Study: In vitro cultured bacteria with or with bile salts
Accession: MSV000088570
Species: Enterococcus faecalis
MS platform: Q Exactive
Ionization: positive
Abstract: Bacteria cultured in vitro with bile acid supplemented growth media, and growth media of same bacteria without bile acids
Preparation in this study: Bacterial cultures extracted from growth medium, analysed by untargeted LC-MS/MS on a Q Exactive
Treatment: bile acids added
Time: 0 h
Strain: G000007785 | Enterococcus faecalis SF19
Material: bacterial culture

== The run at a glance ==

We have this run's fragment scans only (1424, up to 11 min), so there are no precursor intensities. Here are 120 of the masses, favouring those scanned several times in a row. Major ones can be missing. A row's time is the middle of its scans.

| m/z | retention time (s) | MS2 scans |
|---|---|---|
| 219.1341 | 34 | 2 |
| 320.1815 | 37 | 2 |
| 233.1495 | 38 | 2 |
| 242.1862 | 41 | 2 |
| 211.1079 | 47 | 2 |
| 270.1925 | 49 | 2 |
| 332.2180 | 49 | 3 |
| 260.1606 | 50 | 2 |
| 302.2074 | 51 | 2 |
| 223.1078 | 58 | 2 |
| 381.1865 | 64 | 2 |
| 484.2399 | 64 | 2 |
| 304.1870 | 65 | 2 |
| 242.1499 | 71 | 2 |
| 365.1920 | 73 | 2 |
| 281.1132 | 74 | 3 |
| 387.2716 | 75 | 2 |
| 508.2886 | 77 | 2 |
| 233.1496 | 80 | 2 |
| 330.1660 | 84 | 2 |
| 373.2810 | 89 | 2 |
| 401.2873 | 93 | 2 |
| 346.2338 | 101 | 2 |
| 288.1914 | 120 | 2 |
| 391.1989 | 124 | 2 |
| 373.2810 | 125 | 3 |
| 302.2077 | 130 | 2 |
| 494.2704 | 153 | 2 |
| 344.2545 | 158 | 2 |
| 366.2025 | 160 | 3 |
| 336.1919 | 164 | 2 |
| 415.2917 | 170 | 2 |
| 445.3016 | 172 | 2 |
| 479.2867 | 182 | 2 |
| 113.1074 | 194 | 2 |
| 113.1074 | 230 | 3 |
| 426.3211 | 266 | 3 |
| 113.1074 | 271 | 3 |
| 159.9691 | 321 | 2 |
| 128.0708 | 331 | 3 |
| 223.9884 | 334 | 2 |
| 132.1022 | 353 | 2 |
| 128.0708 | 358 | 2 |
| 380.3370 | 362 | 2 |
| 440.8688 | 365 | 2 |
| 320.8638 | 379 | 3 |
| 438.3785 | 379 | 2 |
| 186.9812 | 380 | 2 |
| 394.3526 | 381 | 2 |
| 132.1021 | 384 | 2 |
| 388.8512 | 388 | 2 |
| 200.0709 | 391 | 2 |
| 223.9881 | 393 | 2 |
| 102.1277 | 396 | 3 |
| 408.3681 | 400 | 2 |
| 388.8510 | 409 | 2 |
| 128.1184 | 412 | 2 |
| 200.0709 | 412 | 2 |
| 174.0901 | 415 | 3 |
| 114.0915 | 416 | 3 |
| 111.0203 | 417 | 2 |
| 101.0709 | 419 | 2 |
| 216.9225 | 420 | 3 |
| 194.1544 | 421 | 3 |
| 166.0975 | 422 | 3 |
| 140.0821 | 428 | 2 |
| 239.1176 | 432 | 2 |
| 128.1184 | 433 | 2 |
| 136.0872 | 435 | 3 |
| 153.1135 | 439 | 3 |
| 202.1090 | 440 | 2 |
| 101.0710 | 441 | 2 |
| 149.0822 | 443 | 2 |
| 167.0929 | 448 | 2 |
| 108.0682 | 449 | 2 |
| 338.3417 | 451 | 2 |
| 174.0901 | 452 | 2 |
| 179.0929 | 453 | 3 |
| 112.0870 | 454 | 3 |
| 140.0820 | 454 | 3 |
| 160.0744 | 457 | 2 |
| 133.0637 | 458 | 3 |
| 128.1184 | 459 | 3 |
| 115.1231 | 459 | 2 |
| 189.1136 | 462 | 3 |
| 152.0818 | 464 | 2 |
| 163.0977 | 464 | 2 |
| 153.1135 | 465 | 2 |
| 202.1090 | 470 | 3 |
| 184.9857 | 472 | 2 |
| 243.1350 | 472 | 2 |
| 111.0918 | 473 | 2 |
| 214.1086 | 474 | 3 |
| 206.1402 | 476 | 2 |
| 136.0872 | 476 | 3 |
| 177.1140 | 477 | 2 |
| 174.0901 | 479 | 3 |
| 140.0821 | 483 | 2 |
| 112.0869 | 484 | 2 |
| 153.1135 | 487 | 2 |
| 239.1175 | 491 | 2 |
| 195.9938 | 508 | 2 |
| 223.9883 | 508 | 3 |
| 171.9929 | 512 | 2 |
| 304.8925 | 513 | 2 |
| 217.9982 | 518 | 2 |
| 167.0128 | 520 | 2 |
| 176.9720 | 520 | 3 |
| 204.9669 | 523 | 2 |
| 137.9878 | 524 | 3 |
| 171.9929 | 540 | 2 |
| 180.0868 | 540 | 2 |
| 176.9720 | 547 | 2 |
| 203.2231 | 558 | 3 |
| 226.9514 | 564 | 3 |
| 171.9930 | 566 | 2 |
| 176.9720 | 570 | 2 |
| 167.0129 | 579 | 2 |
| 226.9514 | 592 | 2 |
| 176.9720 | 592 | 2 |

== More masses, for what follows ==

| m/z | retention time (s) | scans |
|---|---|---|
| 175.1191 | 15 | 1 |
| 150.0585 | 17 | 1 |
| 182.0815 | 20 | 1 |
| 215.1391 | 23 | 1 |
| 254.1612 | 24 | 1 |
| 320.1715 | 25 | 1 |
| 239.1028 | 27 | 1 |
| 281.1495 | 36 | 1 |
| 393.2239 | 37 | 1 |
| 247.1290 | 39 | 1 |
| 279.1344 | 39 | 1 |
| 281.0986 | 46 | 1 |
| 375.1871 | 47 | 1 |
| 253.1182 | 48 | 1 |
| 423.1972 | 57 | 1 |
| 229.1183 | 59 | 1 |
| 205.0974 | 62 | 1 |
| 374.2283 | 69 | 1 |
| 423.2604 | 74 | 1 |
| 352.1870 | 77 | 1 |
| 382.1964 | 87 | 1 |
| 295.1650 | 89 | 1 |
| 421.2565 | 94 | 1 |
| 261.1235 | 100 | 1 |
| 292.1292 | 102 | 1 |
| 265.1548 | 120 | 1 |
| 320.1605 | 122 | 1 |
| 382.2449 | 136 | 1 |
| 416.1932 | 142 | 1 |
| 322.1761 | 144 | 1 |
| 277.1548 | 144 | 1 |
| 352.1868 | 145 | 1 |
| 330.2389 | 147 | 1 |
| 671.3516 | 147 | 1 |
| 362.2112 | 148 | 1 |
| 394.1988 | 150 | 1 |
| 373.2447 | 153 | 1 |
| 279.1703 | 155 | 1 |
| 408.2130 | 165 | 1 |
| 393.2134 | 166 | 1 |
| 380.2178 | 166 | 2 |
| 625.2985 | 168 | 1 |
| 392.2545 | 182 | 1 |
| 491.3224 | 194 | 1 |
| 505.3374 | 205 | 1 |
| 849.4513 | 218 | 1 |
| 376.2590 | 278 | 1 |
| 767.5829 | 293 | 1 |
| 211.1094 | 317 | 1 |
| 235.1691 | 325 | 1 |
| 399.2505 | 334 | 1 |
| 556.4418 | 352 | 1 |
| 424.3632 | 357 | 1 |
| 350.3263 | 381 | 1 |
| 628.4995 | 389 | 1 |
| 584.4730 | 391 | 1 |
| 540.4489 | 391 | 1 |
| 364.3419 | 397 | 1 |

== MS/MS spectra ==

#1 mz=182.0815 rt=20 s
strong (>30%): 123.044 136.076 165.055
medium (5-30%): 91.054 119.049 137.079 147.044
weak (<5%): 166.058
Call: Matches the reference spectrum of Tyrosine. Formula C9H11NO3, ion [M+H]+, structure NC(Cc1ccc(O)cc1)C(=O)O.
Fragment ions:
- 165.055 C9H9O3+ loss of NH3
- 147.044 C9H7O2+ loss of H2O + NH3
- 136.076 C8H10NO+ loss of CH2O2
- 123.044 C7H7O2+ loss of C2H5NO
- 119.049 C8H7O+ loss of CH5NO2
- 91.054 C7H7+ loss of C2H5NO3

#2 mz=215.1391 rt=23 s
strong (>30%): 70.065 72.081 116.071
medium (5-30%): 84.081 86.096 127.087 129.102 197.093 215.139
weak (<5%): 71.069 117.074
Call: [M+H]+ of C10H18N2O3. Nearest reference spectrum Valylproline, C(=O)(O)C1CCCN1C(=O)C(N)C(C)C; the fit is partial, so an isomer is as likely. Ambiguous: H-Pro-Val-OH (CC(C)C(NC(=O)C1CCCN1)C(=O)O) fits too.
Fragment ions:
- 215.139 C10H19N2O3+ (precursor)
- 129.102 C6H13N2O+ loss of C4H6O2
- 127.087 C6H11N2O+ loss of C4H8O2
- 116.071 C5H10NO2+ loss of C5H9NO
- 86.096 C5H12N+
- 84.081 C5H10N+
- 72.081 C4H10N+
- 70.065 C4H8N+

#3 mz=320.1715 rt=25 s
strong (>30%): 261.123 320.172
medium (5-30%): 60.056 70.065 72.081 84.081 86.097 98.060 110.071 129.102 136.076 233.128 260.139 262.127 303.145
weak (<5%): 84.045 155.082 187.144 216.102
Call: Likely N=C(N)NCCCC1NC(=O)C(Cc2ccc(O)cc2)NC1=O or a close isomer (C15H21N5O3, [M+H]+).
Fragment ions:
- 320.172 C15H22N5O3+ (precursor)
- 303.145 C15H19N4O3+ loss of NH3
- 261.123 C14H17N2O3+ loss of CH5N3
- 260.139 C14H18N3O2+ loss of CH4N2O
- 233.128 C13H17N2O2+ loss of C2H5N3O
- 216.102 C13H14NO2+
- 187.144 C9H19N2O2+
- 155.082 C7H11N2O2+
- 136.076 C8H10NO+
- 129.102 C6H13N2O+
- 110.071 C5H8N3+
- 98.060 C5H8NO+
- 86.097 C5H12N+
- 84.081 C5H10N+
- 84.045 C4H6NO+
- 72.081 C4H10N+
- 70.065 C4H8N+

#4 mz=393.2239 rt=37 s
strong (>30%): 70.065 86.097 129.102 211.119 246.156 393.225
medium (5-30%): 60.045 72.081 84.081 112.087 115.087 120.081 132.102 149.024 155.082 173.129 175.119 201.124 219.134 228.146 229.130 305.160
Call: Tentatively Ala-Arg-Phe, CC(N)C(=O)NC(CCCN=C(N)N)C(=O)NC(Cc1ccccc1)C(=O)O or a related isomer (C18H28N6O4, [M+H]+). Class: Polypeptides.
Fragment ions:
- 393.225 C18H29N6O4+ (precursor)
- 305.160 C15H21N4O3+ loss of C3H8N2O
- 246.156 C9H20N5O3+
- 229.130 C9H17N4O3+
- 228.146 C9H18N5O2+
- 219.134 C9H19N2O4+
- 211.119 C9H15N4O2+
- 201.124 C9H17N2O3+
- 175.119 C6H15N4O2+
- 173.129 C8H17N2O2+
- 155.082 C7H11N2O2+
- 149.024 C8H5O3+
- 132.102 C6H14NO2+
- 129.102 C6H13N2O+
- 120.081 C8H10N+
- 115.087 C5H11N2O+
- 112.087 C5H10N3+
- 86.097 C5H12N+
- 84.081 C5H10N+
- 72.081 C4H10N+
- 70.065 C4H8N+
- 60.045 C2H6NO+
Chance of each structure for C18H28N6O4 [M+H]+:
- 0.18 Ala-Arg-Phe, CC(N)C(=O)NC(CCCN=C(N)N)C(=O)NC(Cc1ccccc1)C(=O)O
- 0.12 Phe-Ala-Arg, CC(NC(=O)C(N)Cc1ccccc1)C(=O)NC(CCCNC(=N)N)C(=O)O
- 0.70 other

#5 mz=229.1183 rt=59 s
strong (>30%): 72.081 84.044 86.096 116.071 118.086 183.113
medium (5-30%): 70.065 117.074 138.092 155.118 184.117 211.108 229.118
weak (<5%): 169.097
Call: Neutral formula C10H16N2O4 ([M+H]+); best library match Pyroglutamylvaline, SMILES CC(C)C(NC(=O)C1CCC(=O)N1)C(=O)O. Class: Organic acids and derivatives > Carboxylic acids and derivatives.
Fragment ions:
- 229.118 C10H17N2O4+ (precursor)
- 211.108 C10H15N2O3+ loss of H2O
- 183.113 C9H15N2O2+ loss of CH2O2
- 155.118 C8H15N2O+ loss of C2H2O3
- 138.092 C8H12NO+ loss of C2H5NO3
- 118.086 C5H12NO2+
- 116.071 C5H10NO2+
- 86.096 C5H12N+
- 84.044 C4H6NO+ from *C1CCC(=O)N1
- 72.081 C4H10N+ valine immonium
- 70.065 C4H8N+ pyrrolinium (proline/pyrrolidine immonium)

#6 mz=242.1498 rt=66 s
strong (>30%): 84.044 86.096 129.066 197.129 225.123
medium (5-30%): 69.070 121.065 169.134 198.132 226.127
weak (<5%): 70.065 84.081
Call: Tentatively CC(C)CC1NC(=O)C(CCC(N)=O)NC1=O or a related isomer (C11H19N3O3, [M+H]+). Class: Carboxylic acids and derivatives.
Fragment ions:
- 225.123 C11H17N2O3+ loss of NH3
- 197.129 C10H17N2O2+ loss of CH3NO
- 169.134 C9H17N2O+ loss of C2H3NO2
- 129.066 C5H9N2O2+
- 121.065 C8H9O+
- 86.096 C5H12N+
- 84.081 C5H10N+
- 84.044 C4H6NO+
- 70.065 C4H8N+
- 69.070 C5H9+

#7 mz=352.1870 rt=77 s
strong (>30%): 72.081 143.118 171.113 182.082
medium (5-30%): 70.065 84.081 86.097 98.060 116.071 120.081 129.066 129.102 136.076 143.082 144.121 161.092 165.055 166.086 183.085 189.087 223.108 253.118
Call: Tentatively Ala-Val-Tyr, CC(N)C(=O)NC(C(=O)NC(Cc1ccc(O)cc1)C(=O)O)C(C)C or a related isomer (C17H25N3O5, [M+H]+). Class: Polypeptides.
Fragment ions:
- 253.118 C12H17N2O4+ loss of C5H9NO
- 223.108 C11H15N2O3+
- 189.087 C7H13N2O4+
- 182.082 C9H12NO3+
- 171.113 C8H15N2O2+
- 166.086 C9H12NO2+
- 165.055 C9H9O3+
- 161.092 C6H13N2O3+
- 143.118 C7H15N2O+
- 143.082 C6H11N2O2+
- 136.076 C8H10NO+
- 129.102 C6H13N2O+
- 129.066 C5H9N2O2+
- 120.081 C8H10N+
- 116.071 C5H10NO2+
- 98.060 C5H8NO+
- 86.097 C5H12N+
- 84.081 C5H10N+
- 72.081 C4H10N+
- 70.065 C4H8N+

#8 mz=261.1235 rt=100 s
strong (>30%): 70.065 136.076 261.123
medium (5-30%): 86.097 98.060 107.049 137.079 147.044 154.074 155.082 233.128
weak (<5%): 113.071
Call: Level 2: cyclo(tyrosyl-prolyl) | C14H16N2O3 | [M+H]+ | O=C1C(Cc2ccc(O)cc2)N=C(O)C2CCCN12. Class: Carboxylic acids and derivatives.
Fragment ions:
- 261.123 C14H17N2O3+ (precursor)
- 233.128 C13H17N2O2+ loss of CO
- 155.082 C7H11N2O2+ from *C1N=C(O)C2CCCN2C1=O
- 147.044 C9H7O2+
- 136.076 C8H10NO+ tyrosine immonium
- 113.071 C5H9N2O+
- 107.049 C7H7O+ hydroxybenzyl
- 98.060 C5H8NO+
- 70.065 C4H8N+ pyrrolinium (proline/pyrrolidine immonium)

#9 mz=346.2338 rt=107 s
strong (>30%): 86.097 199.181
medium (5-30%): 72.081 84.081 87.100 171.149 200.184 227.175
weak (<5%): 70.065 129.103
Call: Tentatively Leu-Leu-Thr, CC(C)CC(N)C(=O)NC(CC(C)C)C(=O)NC(C(=O)O)C(C)O or a related isomer (C16H31N3O5, [M+H]+). Class: Polypeptides.
Fragment ions:
- 227.175 C12H23N2O2+
- 199.181 C11H23N2O+
- 171.149 C9H19N2O+
- 129.103 C6H13N2O+
- 86.097 C5H12N+
- 84.081 C5H10N+
- 72.081 C4H10N+
- 70.065 C4H8N+

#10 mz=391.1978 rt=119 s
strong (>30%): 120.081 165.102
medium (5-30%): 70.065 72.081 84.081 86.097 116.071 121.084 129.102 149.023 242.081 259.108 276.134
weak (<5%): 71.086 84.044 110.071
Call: Tentatively Phe-Gln-Pro, NC(=O)CCC(NC(=O)C(N)Cc1ccccc1)C(=O)N1CCCC1C(=O)O or a related isomer (C19H26N4O5, [M+H]+).
Fragment ions:
- 276.134 C14H18N3O3+
- 259.108 C14H15N2O3+
- 242.081 C14H12NO3+
- 165.102 C9H13N2O+
- 149.023 C8H5O3+
- 129.102 C6H13N2O+
- 120.081 C8H10N+
- 116.071 C5H10NO2+
- 110.071 C5H8N3+
- 86.097 C5H12N+
- 84.081 C5H10N+
- 84.044 C4H6NO+
- 72.081 C4H10N+
- 71.086 C5H11+
- 70.065 C4H8N+

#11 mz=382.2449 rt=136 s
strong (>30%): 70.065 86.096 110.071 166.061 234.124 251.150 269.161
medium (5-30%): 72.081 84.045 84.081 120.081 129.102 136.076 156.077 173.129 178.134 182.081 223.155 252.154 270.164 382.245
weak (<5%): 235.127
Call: Tentatively CCC(C)C(NC(=O)C(Cc1cnc[nH]1)NC(=O)C(N)CC(C)C)C(=O)O or a related isomer (C18H31N5O4, [M+H]+). Class: Polypeptides.
Fragment ions:
- 382.245 C18H32N5O4+ (precursor)
- 269.161 C12H21N4O3+
- 251.150 C12H19N4O2+
- 234.124 C12H16N3O2+
- 223.155 C11H19N4O+
- 182.081 C9H12NO3+
- 178.134 C10H16N3+
- 173.129 C8H17N2O2+
- 166.061 C7H8N3O2+
- 156.077 C6H10N3O2+
- 136.076 C8H10NO+
- 129.102 C6H13N2O+
- 120.081 C8H10N+
- 110.071 C5H8N3+
- 86.096 C5H12N+
- 84.081 C5H10N+
- 84.045 C4H6NO+
- 72.081 C4H10N+
- 70.065 C4H8N+

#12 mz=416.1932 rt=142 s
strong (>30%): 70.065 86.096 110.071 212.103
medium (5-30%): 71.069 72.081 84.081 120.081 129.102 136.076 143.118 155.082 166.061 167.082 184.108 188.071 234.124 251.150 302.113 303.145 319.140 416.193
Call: Tentatively NC(=O)CC(NC(=O)C1CCCN1)C(=O)NC(Cc1c[nH]c2ccccc12)C(=O)O or a related isomer (C20H25N5O5, [M+H]+). Class: Carboxylic acids and derivatives.
Fragment ions:
- 416.193 C20H26N5O5+ (precursor)
- 319.140 C15H19N4O4+ loss of C5H7NO
- 303.145 C15H19N4O3+
- 302.113 C15H16N3O4+
- 251.150 C12H19N4O2+
- 234.124 C12H16N3O2+
- 212.103 C9H14N3O3+
- 188.071 C11H10NO2+
- 184.108 C8H14N3O2+
- 167.082 C8H11N2O2+
- 166.061 C7H8N3O2+
- 155.082 C7H11N2O2+
- 143.118 C7H15N2O+
- 136.076 C8H10NO+
- 129.102 C6H13N2O+
- 120.081 C8H10N+
- 110.071 C5H8N3+
- 86.096 C5H12N+
- 84.081 C5H10N+
- 72.081 C4H10N+
- 70.065 C4H8N+

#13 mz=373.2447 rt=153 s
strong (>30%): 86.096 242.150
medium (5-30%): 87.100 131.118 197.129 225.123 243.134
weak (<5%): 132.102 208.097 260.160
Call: Tentatively Gln-Leu-Ile, CCC(C)C(NC(=O)C(CC(C)C)NC(=O)C(N)CCC(N)=O)C(=O)O or a related isomer (C17H32N4O5, [M+H]+).
Fragment ions:
- 260.160 C11H22N3O4+
- 243.134 C11H19N2O4+
- 242.150 C11H20N3O3+
- 225.123 C11H17N2O3+
- 197.129 C10H17N2O2+
- 132.102 C6H14NO2+
- 131.118 C6H15N2O+
- 86.096 C5H12N+

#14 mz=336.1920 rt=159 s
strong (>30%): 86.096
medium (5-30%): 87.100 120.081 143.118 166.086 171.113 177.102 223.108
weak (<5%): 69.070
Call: Tentatively Ile-Gly-Phe, CCC(C)C(N)C(=O)NCC(=O)NC(Cc1ccccc1)C(=O)O or a related isomer (C17H25N3O4, [M+H]+). Class: Polypeptides.
Fragment ions:
- 223.108 C11H15N2O3+
- 177.102 C10H13N2O+
- 171.113 C8H15N2O2+
- 166.086 C9H12NO2+
- 143.118 C7H15N2O+
- 120.081 C8H10N+
- 86.096 C5H12N+
- 69.070 C5H9+

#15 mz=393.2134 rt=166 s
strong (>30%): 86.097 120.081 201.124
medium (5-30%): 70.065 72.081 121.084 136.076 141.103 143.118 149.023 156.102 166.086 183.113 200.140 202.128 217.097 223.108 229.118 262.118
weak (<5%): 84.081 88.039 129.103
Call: Tentatively Asn-Ile-Phe, CCC(C)C(NC(=O)C(N)CC(N)=O)C(=O)NC(Cc1ccccc1)C(=O)O or a related isomer (C19H28N4O5, [M+H]+). Class: Polypeptides.
Fragment ions:
- 262.118 C13H16N3O3+
- 229.118 C10H17N2O4+
- 223.108 C11H15N2O3+
- 217.097 C12H13N2O2+
- 201.124 C9H17N2O3+
- 200.140 C9H18N3O2+
- 183.113 C9H15N2O2+
- 166.086 C9H12NO2+
- 156.102 C8H14NO2+
- 149.023 C8H5O3+
- 143.118 C7H15N2O+
- 141.103 C7H13N2O+
- 136.076 C8H10NO+
- 129.103 C6H13N2O+
- 120.081 C8H10N+
- 88.039 C3H6NO2+
- 86.097 C5H12N+
- 84.081 C5H10N+
- 72.081 C4H10N+
- 70.065 C4H8N+

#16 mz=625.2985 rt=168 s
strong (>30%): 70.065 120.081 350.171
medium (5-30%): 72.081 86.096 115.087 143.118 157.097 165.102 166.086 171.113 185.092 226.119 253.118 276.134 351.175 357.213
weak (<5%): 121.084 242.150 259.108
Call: Tentatively NC(=O)CCC(NC(=O)C(N)Cc1ccccc1)C(=O)N1CCCC1C(=O)NC(CO)C(=O)NC(Cc1ccccc1)C(=O)O or a related isomer (C31H40N6O8, [M+H]+).
Fragment ions:
- 357.213 C16H29N4O5+
- 350.171 C17H24N3O5+
- 276.134 C14H18N3O3+
- 259.108 C14H15N2O3+
- 253.118 C12H17N2O4+
- 242.150 C11H20N3O3+
- 226.119 C10H16N3O3+
- 185.092 C8H13N2O3+
- 171.113 C8H15N2O2+
- 166.086 C9H12NO2+
- 165.102 C9H13N2O+
- 157.097 C7H13N2O2+
- 143.118 C7H15N2O+
- 120.081 C8H10N+
- 115.087 C5H11N2O+
- 86.096 C5H12N+
- 72.081 C4H10N+
- 70.065 C4H8N+

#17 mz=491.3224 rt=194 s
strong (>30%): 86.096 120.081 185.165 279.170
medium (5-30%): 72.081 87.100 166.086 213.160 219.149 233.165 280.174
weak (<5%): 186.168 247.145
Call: Tentatively CC(C)CC(N)C(=O)NC(CC(C)C)C(=O)NC(C(=O)NC(Cc1ccccc1)C(=O)O)C(C)C or a related isomer (C26H42N4O5, [M+H]+).
Fragment ions:
- 279.170 C15H23N2O3+
- 247.145 C14H19N2O2+
- 233.165 C14H21N2O+
- 219.149 C13H19N2O+
- 213.160 C11H21N2O2+
- 185.165 C10H21N2O+
- 166.086 C9H12NO2+
- 120.081 C8H10N+
- 86.096 C5H12N+
- 72.081 C4H10N+

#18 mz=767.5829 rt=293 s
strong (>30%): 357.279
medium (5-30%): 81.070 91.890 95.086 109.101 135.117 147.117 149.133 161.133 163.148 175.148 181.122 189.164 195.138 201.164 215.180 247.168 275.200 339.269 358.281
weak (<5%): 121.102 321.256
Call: Tentatively CC(CCC(=O)OC1CCC2(C)C(CCC3C2CC(O)C2(C)C(C(C)CCC(=O)O)CCC32)C1)C1CCC2C3CCC4CC(O)CCC4(C)C3CC(O)C12C or a related isomer (C48H78O7, [M+H]+). Class: Steroids and steroid derivatives.
Fragment ions:
- 357.279 C24H37O2+
- 339.269 C24H35O+
- 275.200 C18H27O2+
- 215.180 C16H23+
- 201.164 C15H21+
- 195.138 C12H19O2+
- 189.164 C14H21+
- 181.122 C11H17O2+
- 175.148 C13H19+
- 163.148 C12H19+
- 161.133 C12H17+
- 149.133 C11H17+
- 147.117 C11H15+
- 135.117 C10H15+
- 121.102 C9H13+
- 109.101 C8H13+
- 95.086 C7H11+
- 81.070 C6H9+

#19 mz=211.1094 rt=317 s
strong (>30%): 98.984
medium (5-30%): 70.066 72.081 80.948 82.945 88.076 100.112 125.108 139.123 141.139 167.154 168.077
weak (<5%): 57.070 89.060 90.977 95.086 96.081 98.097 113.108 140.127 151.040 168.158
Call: Tentatively Di-n-butyl phosphate, CCCCOP(=O)(O)OCCCC or a related isomer (C8H19O4P, [M+H]+). Class: Organic phosphoric acids and derivatives.
Fragment ions:
- 98.984 H4O4P+
- 95.086 C7H11+
- 57.070 C4H9+
Chance of each structure for C8H19O4P [M+H]+:
- 0.41 Di-n-butyl phosphate, CCCCOP(=O)(O)OCCCC
- 0.08 2-Ethylhexyl dihydrogen phosphate, CCCCC(CC)COP(=O)(O)O
- 0.06 Octyl dihydrogen phosphate, CCCCCCCCOP(=O)(O)O
- 0.45 other

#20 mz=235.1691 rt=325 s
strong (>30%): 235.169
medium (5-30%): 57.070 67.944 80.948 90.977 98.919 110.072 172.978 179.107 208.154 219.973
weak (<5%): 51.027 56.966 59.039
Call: Likely 3,5-Ditert-butyl-4-hydroxybenzaldehyde, CC(C)(C)c1cc(C=O)cc(C(C)(C)C)c1O (C15H22O2, [M+H]+).

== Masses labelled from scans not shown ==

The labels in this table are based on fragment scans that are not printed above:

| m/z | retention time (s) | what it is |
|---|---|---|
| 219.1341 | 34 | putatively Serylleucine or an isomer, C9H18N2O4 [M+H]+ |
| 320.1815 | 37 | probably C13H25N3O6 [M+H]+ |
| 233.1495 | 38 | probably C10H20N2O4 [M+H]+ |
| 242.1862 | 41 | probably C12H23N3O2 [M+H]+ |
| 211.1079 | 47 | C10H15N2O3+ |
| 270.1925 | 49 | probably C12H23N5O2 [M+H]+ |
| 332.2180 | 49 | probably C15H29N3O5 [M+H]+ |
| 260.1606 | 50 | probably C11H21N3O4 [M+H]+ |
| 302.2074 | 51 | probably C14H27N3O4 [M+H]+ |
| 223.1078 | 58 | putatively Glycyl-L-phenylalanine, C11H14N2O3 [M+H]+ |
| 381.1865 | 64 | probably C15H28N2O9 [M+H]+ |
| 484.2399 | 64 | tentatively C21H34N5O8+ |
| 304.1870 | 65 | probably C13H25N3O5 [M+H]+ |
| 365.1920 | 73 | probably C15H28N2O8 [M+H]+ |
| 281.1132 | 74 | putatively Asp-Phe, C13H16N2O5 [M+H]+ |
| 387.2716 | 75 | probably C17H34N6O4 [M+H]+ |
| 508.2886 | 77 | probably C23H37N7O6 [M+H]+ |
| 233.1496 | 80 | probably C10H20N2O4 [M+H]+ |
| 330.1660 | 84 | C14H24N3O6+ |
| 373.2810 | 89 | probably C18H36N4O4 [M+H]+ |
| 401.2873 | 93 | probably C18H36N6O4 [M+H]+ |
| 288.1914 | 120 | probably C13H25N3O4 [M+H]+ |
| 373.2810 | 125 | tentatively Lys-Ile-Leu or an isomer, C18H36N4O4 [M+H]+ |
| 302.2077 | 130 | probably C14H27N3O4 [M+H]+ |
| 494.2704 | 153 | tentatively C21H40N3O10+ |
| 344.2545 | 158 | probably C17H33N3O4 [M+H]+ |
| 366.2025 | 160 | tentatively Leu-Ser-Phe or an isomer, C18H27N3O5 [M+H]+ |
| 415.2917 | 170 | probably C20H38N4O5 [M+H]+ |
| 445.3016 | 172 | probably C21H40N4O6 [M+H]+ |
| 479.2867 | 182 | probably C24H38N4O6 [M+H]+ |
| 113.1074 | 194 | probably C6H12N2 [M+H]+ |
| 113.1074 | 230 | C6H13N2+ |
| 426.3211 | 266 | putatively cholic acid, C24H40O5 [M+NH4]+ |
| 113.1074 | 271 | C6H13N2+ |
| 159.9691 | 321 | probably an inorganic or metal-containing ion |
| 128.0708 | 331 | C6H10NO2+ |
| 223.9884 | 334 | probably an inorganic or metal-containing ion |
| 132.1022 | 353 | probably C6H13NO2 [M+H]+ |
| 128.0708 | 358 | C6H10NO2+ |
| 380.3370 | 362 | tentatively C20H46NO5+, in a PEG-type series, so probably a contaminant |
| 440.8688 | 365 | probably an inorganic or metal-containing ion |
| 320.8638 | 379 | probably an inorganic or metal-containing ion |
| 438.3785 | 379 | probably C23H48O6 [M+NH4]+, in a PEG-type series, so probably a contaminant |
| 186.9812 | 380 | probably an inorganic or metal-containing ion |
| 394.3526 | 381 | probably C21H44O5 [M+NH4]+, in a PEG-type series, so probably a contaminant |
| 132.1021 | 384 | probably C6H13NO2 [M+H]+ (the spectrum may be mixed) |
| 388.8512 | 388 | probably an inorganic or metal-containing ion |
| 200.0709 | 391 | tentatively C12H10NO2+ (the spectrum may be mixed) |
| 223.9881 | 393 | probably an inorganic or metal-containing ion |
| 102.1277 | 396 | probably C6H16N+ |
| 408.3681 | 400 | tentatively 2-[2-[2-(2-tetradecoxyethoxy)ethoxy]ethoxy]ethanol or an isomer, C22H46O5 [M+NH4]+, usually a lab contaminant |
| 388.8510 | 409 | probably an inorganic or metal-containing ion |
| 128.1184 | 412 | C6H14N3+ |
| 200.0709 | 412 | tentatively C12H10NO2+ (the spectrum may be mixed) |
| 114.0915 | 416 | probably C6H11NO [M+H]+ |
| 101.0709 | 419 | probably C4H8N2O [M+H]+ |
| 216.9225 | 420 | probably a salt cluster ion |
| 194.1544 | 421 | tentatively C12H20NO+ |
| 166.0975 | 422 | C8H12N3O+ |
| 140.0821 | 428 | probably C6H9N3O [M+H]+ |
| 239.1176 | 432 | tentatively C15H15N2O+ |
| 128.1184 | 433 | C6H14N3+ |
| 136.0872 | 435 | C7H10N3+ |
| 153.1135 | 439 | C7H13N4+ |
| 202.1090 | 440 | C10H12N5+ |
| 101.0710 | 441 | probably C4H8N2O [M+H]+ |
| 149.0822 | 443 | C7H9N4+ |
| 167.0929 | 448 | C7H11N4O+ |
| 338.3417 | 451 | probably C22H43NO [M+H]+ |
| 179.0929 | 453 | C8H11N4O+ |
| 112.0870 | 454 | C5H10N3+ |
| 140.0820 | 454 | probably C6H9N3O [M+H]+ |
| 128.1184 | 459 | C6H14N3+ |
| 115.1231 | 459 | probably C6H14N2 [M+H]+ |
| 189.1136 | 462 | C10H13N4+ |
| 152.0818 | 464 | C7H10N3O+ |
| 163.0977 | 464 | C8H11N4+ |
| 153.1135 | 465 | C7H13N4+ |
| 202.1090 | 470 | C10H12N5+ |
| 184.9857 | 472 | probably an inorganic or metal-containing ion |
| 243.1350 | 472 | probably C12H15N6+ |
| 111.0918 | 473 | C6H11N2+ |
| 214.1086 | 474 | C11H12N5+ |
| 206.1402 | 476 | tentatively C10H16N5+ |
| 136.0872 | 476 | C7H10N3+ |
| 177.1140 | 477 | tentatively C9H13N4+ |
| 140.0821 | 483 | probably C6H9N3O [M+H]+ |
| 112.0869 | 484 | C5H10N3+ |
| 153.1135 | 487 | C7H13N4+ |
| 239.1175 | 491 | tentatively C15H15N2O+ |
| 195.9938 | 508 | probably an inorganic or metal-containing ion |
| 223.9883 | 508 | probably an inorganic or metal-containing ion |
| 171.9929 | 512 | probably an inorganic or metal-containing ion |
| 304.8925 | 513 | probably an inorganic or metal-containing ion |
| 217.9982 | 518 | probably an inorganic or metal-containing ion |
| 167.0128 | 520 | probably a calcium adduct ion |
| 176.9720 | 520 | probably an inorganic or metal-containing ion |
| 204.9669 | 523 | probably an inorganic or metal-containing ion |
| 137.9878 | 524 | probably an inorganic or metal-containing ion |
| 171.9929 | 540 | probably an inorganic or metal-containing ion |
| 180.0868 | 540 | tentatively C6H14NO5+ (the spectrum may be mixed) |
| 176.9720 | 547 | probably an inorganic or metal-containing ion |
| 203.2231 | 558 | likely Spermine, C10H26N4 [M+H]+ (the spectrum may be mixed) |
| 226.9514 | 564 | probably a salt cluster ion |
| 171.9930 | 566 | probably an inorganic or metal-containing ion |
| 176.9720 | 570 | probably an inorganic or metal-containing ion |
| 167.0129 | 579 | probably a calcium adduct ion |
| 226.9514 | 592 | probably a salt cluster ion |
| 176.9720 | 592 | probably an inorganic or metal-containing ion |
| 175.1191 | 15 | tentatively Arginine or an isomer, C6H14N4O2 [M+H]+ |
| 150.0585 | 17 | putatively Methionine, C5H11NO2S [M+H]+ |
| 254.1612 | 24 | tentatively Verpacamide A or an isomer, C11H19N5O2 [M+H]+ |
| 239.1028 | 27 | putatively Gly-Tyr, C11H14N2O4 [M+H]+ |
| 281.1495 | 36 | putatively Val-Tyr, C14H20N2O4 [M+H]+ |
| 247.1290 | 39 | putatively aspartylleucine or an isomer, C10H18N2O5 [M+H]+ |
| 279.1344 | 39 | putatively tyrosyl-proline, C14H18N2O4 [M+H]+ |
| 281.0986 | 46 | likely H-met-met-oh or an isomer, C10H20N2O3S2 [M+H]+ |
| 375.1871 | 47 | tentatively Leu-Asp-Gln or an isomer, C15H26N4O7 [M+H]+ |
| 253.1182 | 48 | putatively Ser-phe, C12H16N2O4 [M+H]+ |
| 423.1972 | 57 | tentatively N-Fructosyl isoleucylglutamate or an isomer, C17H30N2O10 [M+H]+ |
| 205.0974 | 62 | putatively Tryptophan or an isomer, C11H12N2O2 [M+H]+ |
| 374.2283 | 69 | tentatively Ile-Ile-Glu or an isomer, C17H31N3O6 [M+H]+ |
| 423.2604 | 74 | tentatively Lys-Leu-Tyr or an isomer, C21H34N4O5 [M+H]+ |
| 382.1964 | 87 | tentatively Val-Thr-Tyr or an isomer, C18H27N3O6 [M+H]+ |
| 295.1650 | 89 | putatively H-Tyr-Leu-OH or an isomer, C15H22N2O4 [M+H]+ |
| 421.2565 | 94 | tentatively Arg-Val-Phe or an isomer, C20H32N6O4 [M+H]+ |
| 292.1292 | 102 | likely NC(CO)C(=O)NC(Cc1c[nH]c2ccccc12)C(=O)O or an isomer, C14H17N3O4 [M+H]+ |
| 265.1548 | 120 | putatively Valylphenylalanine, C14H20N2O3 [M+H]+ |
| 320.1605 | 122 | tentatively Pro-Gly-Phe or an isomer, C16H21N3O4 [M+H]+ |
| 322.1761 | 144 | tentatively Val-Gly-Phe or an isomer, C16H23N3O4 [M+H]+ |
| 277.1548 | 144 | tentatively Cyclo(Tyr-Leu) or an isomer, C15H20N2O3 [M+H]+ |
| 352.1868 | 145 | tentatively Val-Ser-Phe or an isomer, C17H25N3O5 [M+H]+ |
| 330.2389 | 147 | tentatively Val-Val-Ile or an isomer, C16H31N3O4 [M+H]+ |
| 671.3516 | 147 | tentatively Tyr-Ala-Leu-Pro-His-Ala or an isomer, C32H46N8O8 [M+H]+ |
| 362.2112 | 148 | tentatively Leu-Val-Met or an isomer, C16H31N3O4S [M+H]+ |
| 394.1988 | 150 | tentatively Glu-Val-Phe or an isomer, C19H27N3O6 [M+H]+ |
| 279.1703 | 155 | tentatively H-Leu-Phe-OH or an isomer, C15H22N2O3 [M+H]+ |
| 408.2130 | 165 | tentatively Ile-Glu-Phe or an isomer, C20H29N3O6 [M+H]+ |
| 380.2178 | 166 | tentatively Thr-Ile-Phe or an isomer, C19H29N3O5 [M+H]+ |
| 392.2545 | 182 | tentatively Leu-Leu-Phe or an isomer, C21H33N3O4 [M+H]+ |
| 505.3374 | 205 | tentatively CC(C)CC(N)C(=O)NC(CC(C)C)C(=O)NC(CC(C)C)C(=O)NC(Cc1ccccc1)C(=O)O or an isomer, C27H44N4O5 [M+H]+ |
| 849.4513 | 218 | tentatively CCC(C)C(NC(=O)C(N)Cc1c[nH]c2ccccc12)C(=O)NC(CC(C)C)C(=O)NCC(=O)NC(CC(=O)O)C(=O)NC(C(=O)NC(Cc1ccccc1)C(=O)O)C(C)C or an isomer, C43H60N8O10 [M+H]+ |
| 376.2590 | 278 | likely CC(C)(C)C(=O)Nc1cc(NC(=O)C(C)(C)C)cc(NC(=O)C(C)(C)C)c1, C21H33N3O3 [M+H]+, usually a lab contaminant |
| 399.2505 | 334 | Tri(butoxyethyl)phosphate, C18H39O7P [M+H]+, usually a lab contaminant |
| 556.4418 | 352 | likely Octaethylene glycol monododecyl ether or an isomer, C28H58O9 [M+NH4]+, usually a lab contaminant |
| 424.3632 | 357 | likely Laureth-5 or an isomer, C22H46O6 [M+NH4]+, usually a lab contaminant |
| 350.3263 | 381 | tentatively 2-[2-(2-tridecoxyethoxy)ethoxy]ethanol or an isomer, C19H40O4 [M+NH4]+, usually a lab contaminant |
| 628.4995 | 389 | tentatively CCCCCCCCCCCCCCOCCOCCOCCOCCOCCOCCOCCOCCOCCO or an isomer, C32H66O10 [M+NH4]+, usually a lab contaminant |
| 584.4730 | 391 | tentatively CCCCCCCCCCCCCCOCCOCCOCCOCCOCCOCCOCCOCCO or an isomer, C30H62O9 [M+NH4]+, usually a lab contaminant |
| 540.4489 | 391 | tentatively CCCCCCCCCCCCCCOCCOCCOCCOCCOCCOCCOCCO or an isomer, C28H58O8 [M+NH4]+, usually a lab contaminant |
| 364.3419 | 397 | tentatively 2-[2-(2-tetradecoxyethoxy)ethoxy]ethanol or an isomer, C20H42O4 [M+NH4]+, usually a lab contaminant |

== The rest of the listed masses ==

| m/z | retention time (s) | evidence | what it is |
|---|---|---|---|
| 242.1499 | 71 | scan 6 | tentatively CC(C)CC1NC(=O)C(CCC(N)=O)NC1=O or an isomer, C11H19N3O3 [M+H]+ |
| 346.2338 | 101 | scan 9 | tentatively Leu-Leu-Thr or an isomer, C16H31N3O5 [M+H]+ |
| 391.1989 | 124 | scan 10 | tentatively Phe-Gln-Pro or an isomer, C19H26N4O5 [M+H]+ |
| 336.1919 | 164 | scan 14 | tentatively Ile-Gly-Phe or an isomer, C17H25N3O4 [M+H]+ |
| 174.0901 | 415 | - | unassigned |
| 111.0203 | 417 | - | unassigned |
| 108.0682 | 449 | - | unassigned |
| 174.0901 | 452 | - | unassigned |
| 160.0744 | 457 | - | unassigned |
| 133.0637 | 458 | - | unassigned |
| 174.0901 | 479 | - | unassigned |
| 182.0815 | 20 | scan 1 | putatively Tyrosine, C9H11NO3 [M+H]+ |
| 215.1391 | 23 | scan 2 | tentatively Valylproline or an isomer, C10H18N2O3 [M+H]+ |
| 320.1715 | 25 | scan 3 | likely N=C(N)NCCCC1NC(=O)C(Cc2ccc(O)cc2)NC1=O or an isomer, C15H21N5O3 [M+H]+ |
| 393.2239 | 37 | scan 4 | tentatively Ala-Arg-Phe or an isomer, C18H28N6O4 [M+H]+ |
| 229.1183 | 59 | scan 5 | putatively Pyroglutamylvaline, C10H16N2O4 [M+H]+ |
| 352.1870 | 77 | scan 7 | tentatively Ala-Val-Tyr or an isomer, C17H25N3O5 [M+H]+ |
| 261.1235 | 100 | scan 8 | putatively cyclo(tyrosyl-prolyl), C14H16N2O3 [M+H]+ |
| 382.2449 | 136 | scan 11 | tentatively CCC(C)C(NC(=O)C(Cc1cnc[nH]1)NC(=O)C(N)CC(C)C)C(=O)O or an isomer, C18H31N5O4 [M+H]+ |
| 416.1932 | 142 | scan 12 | tentatively NC(=O)CC(NC(=O)C1CCCN1)C(=O)NC(Cc1c[nH]c2ccccc12)C(=O)O or an isomer, C20H25N5O5 [M+H]+ |
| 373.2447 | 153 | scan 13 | tentatively Gln-Leu-Ile or an isomer, C17H32N4O5 [M+H]+ |
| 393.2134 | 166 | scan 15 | tentatively Asn-Ile-Phe or an isomer, C19H28N4O5 [M+H]+ |
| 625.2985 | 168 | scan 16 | tentatively NC(=O)CCC(NC(=O)C(N)Cc1ccccc1)C(=O)N1CCCC1C(=O)NC(CO)C(=O)NC(Cc1ccccc1)C(=O)O or an isomer, C31H40N6O8 [M+H]+ |
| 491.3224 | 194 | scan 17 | tentatively CC(C)CC(N)C(=O)NC(CC(C)C)C(=O)NC(C(=O)NC(Cc1ccccc1)C(=O)O)C(C)C or an isomer, C26H42N4O5 [M+H]+ |
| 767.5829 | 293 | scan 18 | tentatively CC(CCC(=O)OC1CCC2(C)C(CCC3C2CC(O)C2(C)C(C(C)CCC(=O)O)CCC32)C1)C1CCC2C3CCC4CC(O)CCC4(C)C3CC(O)C12C or an isomer, C48H78O7 [M+H]+ |
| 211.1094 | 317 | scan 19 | tentatively Di-n-butyl phosphate or an isomer, C8H19O4P [M+H]+, usually a lab contaminant |
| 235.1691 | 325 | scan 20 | likely 3,5-Ditert-butyl-4-hydroxybenzaldehyde, C15H22O2 [M+H]+, usually a lab contaminant |

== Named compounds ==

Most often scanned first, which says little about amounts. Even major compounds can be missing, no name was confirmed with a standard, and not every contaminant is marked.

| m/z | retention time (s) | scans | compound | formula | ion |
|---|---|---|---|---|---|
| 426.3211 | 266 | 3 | putatively cholic acid | C24H40O5 | [M+NH4]+ |
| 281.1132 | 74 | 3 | putatively Asp-Phe | C13H16N2O5 | [M+H]+ |
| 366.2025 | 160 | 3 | tentatively Leu-Ser-Phe or an isomer | C18H27N3O5 | [M+H]+ |
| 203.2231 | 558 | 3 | likely Spermine (the spectrum may be mixed) | C10H26N4 | [M+H]+ |
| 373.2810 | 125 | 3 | tentatively Lys-Ile-Leu or an isomer | C18H36N4O4 | [M+H]+ |
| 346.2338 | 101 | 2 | tentatively Leu-Leu-Thr or an isomer | C16H31N3O5 | [M+H]+ |
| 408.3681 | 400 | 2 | tentatively 2-[2-[2-(2-tetradecoxyethoxy)ethoxy]ethoxy]ethanol or an isomer, usually a lab contaminant | C22H46O5 | [M+NH4]+ |
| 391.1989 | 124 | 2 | tentatively Phe-Gln-Pro or an isomer | C19H26N4O5 | [M+H]+ |
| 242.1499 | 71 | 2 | tentatively CC(C)CC1NC(=O)C(CCC(N)=O)NC1=O or an isomer | C11H19N3O3 | [M+H]+ |
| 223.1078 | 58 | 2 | putatively Glycyl-L-phenylalanine | C11H14N2O3 | [M+H]+ |
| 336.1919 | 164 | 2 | tentatively Ile-Gly-Phe or an isomer | C17H25N3O4 | [M+H]+ |
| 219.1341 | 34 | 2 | putatively Serylleucine or an isomer | C9H18N2O4 | [M+H]+ |
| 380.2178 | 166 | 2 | tentatively Thr-Ile-Phe or an isomer | C19H29N3O5 | [M+H]+ |
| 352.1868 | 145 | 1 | tentatively Val-Ser-Phe or an isomer | C17H25N3O5 | [M+H]+ |
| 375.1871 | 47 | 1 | tentatively Leu-Asp-Gln or an isomer | C15H26N4O7 | [M+H]+ |
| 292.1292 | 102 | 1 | likely NC(CO)C(=O)NC(Cc1c[nH]c2ccccc12)C(=O)O or an isomer | C14H17N3O4 | [M+H]+ |
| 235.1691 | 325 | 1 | likely 3,5-Ditert-butyl-4-hydroxybenzaldehyde, usually a lab contaminant | C15H22O2 | [M+H]+ |
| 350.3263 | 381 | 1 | tentatively 2-[2-(2-tridecoxyethoxy)ethoxy]ethanol or an isomer, usually a lab contaminant | C19H40O4 | [M+NH4]+ |
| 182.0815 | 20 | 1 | putatively Tyrosine | C9H11NO3 | [M+H]+ |
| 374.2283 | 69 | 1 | tentatively Ile-Ile-Glu or an isomer | C17H31N3O6 | [M+H]+ |
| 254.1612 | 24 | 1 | tentatively Verpacamide A or an isomer | C11H19N5O2 | [M+H]+ |
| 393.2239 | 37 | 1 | tentatively Ala-Arg-Phe or an isomer | C18H28N6O4 | [M+H]+ |
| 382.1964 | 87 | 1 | tentatively Val-Thr-Tyr or an isomer | C18H27N3O6 | [M+H]+ |
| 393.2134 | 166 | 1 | tentatively Asn-Ile-Phe or an isomer | C19H28N4O5 | [M+H]+ |
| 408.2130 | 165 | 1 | tentatively Ile-Glu-Phe or an isomer | C20H29N3O6 | [M+H]+ |
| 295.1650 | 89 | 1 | putatively H-Tyr-Leu-OH or an isomer | C15H22N2O4 | [M+H]+ |
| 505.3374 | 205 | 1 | tentatively CC(C)CC(N)C(=O)NC(CC(C)C)C(=O)NC(CC(C)C)C(=O)NC(Cc1ccccc1)C(=O)O or an isomer | C27H44N4O5 | [M+H]+ |
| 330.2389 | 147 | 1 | tentatively Val-Val-Ile or an isomer | C16H31N3O4 | [M+H]+ |
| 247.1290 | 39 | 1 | putatively aspartylleucine or an isomer | C10H18N2O5 | [M+H]+ |
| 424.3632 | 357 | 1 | likely Laureth-5 or an isomer, usually a lab contaminant | C22H46O6 | [M+NH4]+ |
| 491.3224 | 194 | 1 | tentatively CC(C)CC(N)C(=O)NC(CC(C)C)C(=O)NC(C(=O)NC(Cc1ccccc1)C(=O)O)C(C)C or an isomer | C26H42N4O5 | [M+H]+ |
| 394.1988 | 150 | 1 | tentatively Glu-Val-Phe or an isomer | C19H27N3O6 | [M+H]+ |
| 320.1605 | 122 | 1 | tentatively Pro-Gly-Phe or an isomer | C16H21N3O4 | [M+H]+ |
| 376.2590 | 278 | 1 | likely CC(C)(C)C(=O)Nc1cc(NC(=O)C(C)(C)C)cc(NC(=O)C(C)(C)C)c1, usually a lab contaminant | C21H33N3O3 | [M+H]+ |
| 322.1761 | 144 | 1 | tentatively Val-Gly-Phe or an isomer | C16H23N3O4 | [M+H]+ |
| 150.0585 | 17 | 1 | putatively Methionine | C5H11NO2S | [M+H]+ |
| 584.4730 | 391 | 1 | tentatively CCCCCCCCCCCCCCOCCOCCOCCOCCOCCOCCOCCOCCO or an isomer, usually a lab contaminant | C30H62O9 | [M+NH4]+ |
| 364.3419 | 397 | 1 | tentatively 2-[2-(2-tetradecoxyethoxy)ethoxy]ethanol or an isomer, usually a lab contaminant | C20H42O4 | [M+NH4]+ |
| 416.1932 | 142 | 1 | tentatively NC(=O)CC(NC(=O)C1CCCN1)C(=O)NC(Cc1c[nH]c2ccccc12)C(=O)O or an isomer | C20H25N5O5 | [M+H]+ |
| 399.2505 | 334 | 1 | Tri(butoxyethyl)phosphate, usually a lab contaminant | C18H39O7P | [M+H]+ |
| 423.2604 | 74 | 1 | tentatively Lys-Leu-Tyr or an isomer | C21H34N4O5 | [M+H]+ |
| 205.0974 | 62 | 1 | putatively Tryptophan or an isomer | C11H12N2O2 | [M+H]+ |
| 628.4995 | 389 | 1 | tentatively CCCCCCCCCCCCCCOCCOCCOCCOCCOCCOCCOCCOCCOCCO or an isomer, usually a lab contaminant | C32H66O10 | [M+NH4]+ |
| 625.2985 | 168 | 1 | tentatively NC(=O)CCC(NC(=O)C(N)Cc1ccccc1)C(=O)N1CCCC1C(=O)NC(CO)C(=O)NC(Cc1ccccc1)C(=O)O or an isomer | C31H40N6O8 | [M+H]+ |
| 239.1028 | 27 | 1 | putatively Gly-Tyr | C11H14N2O4 | [M+H]+ |
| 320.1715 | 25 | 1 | likely N=C(N)NCCCC1NC(=O)C(Cc2ccc(O)cc2)NC1=O or an isomer | C15H21N5O3 | [M+H]+ |
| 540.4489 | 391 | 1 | tentatively CCCCCCCCCCCCCCOCCOCCOCCOCCOCCOCCOCCO or an isomer, usually a lab contaminant | C28H58O8 | [M+NH4]+ |
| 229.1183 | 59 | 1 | putatively Pyroglutamylvaline | C10H16N2O4 | [M+H]+ |
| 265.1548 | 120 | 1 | putatively Valylphenylalanine | C14H20N2O3 | [M+H]+ |
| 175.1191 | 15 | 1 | tentatively Arginine or an isomer | C6H14N4O2 | [M+H]+ |
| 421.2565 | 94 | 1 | tentatively Arg-Val-Phe or an isomer | C20H32N6O4 | [M+H]+ |
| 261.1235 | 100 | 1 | putatively cyclo(tyrosyl-prolyl) | C14H16N2O3 | [M+H]+ |
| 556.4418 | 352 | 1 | likely Octaethylene glycol monododecyl ether or an isomer, usually a lab contaminant | C28H58O9 | [M+NH4]+ |
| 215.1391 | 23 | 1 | tentatively Valylproline or an isomer | C10H18N2O3 | [M+H]+ |
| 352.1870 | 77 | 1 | tentatively Ala-Val-Tyr or an isomer | C17H25N3O5 | [M+H]+ |
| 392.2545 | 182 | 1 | tentatively Leu-Leu-Phe or an isomer | C21H33N3O4 | [M+H]+ |
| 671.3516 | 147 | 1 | tentatively Tyr-Ala-Leu-Pro-His-Ala or an isomer | C32H46N8O8 | [M+H]+ |
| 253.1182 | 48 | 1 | putatively Ser-phe | C12H16N2O4 | [M+H]+ |
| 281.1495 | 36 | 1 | putatively Val-Tyr | C14H20N2O4 | [M+H]+ |
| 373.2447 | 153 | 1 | tentatively Gln-Leu-Ile or an isomer | C17H32N4O5 | [M+H]+ |
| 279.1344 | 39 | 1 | putatively tyrosyl-proline | C14H18N2O4 | [M+H]+ |
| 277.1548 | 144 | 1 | tentatively Cyclo(Tyr-Leu) or an isomer | C15H20N2O3 | [M+H]+ |
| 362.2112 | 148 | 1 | tentatively Leu-Val-Met or an isomer | C16H31N3O4S | [M+H]+ |
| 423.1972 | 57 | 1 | tentatively N-Fructosyl isoleucylglutamate or an isomer | C17H30N2O10 | [M+H]+ |
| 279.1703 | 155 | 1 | tentatively H-Leu-Phe-OH or an isomer | C15H22N2O3 | [M+H]+ |
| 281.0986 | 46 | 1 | likely H-met-met-oh or an isomer | C10H20N2O3S2 | [M+H]+ |
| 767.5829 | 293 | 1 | tentatively CC(CCC(=O)OC1CCC2(C)C(CCC3C2CC(O)C2(C)C(C(C)CCC(=O)O)CCC32)C1)C1CCC2C3CCC4CC(O)CCC4(C)C3CC(O)C12C or an isomer | C48H78O7 | [M+H]+ |
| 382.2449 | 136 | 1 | tentatively CCC(C)C(NC(=O)C(Cc1cnc[nH]1)NC(=O)C(N)CC(C)C)C(=O)O or an isomer | C18H31N5O4 | [M+H]+ |
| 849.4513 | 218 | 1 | tentatively CCC(C)C(NC(=O)C(N)Cc1c[nH]c2ccccc12)C(=O)NC(CC(C)C)C(=O)NCC(=O)NC(CC(=O)O)C(=O)NC(C(=O)NC(Cc1ccccc1)C(=O)O)C(C)C or an isomer | C43H60N8O10 | [M+H]+ |
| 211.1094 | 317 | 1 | tentatively Di-n-butyl phosphate or an isomer, usually a lab contaminant | C8H19O4P | [M+H]+ |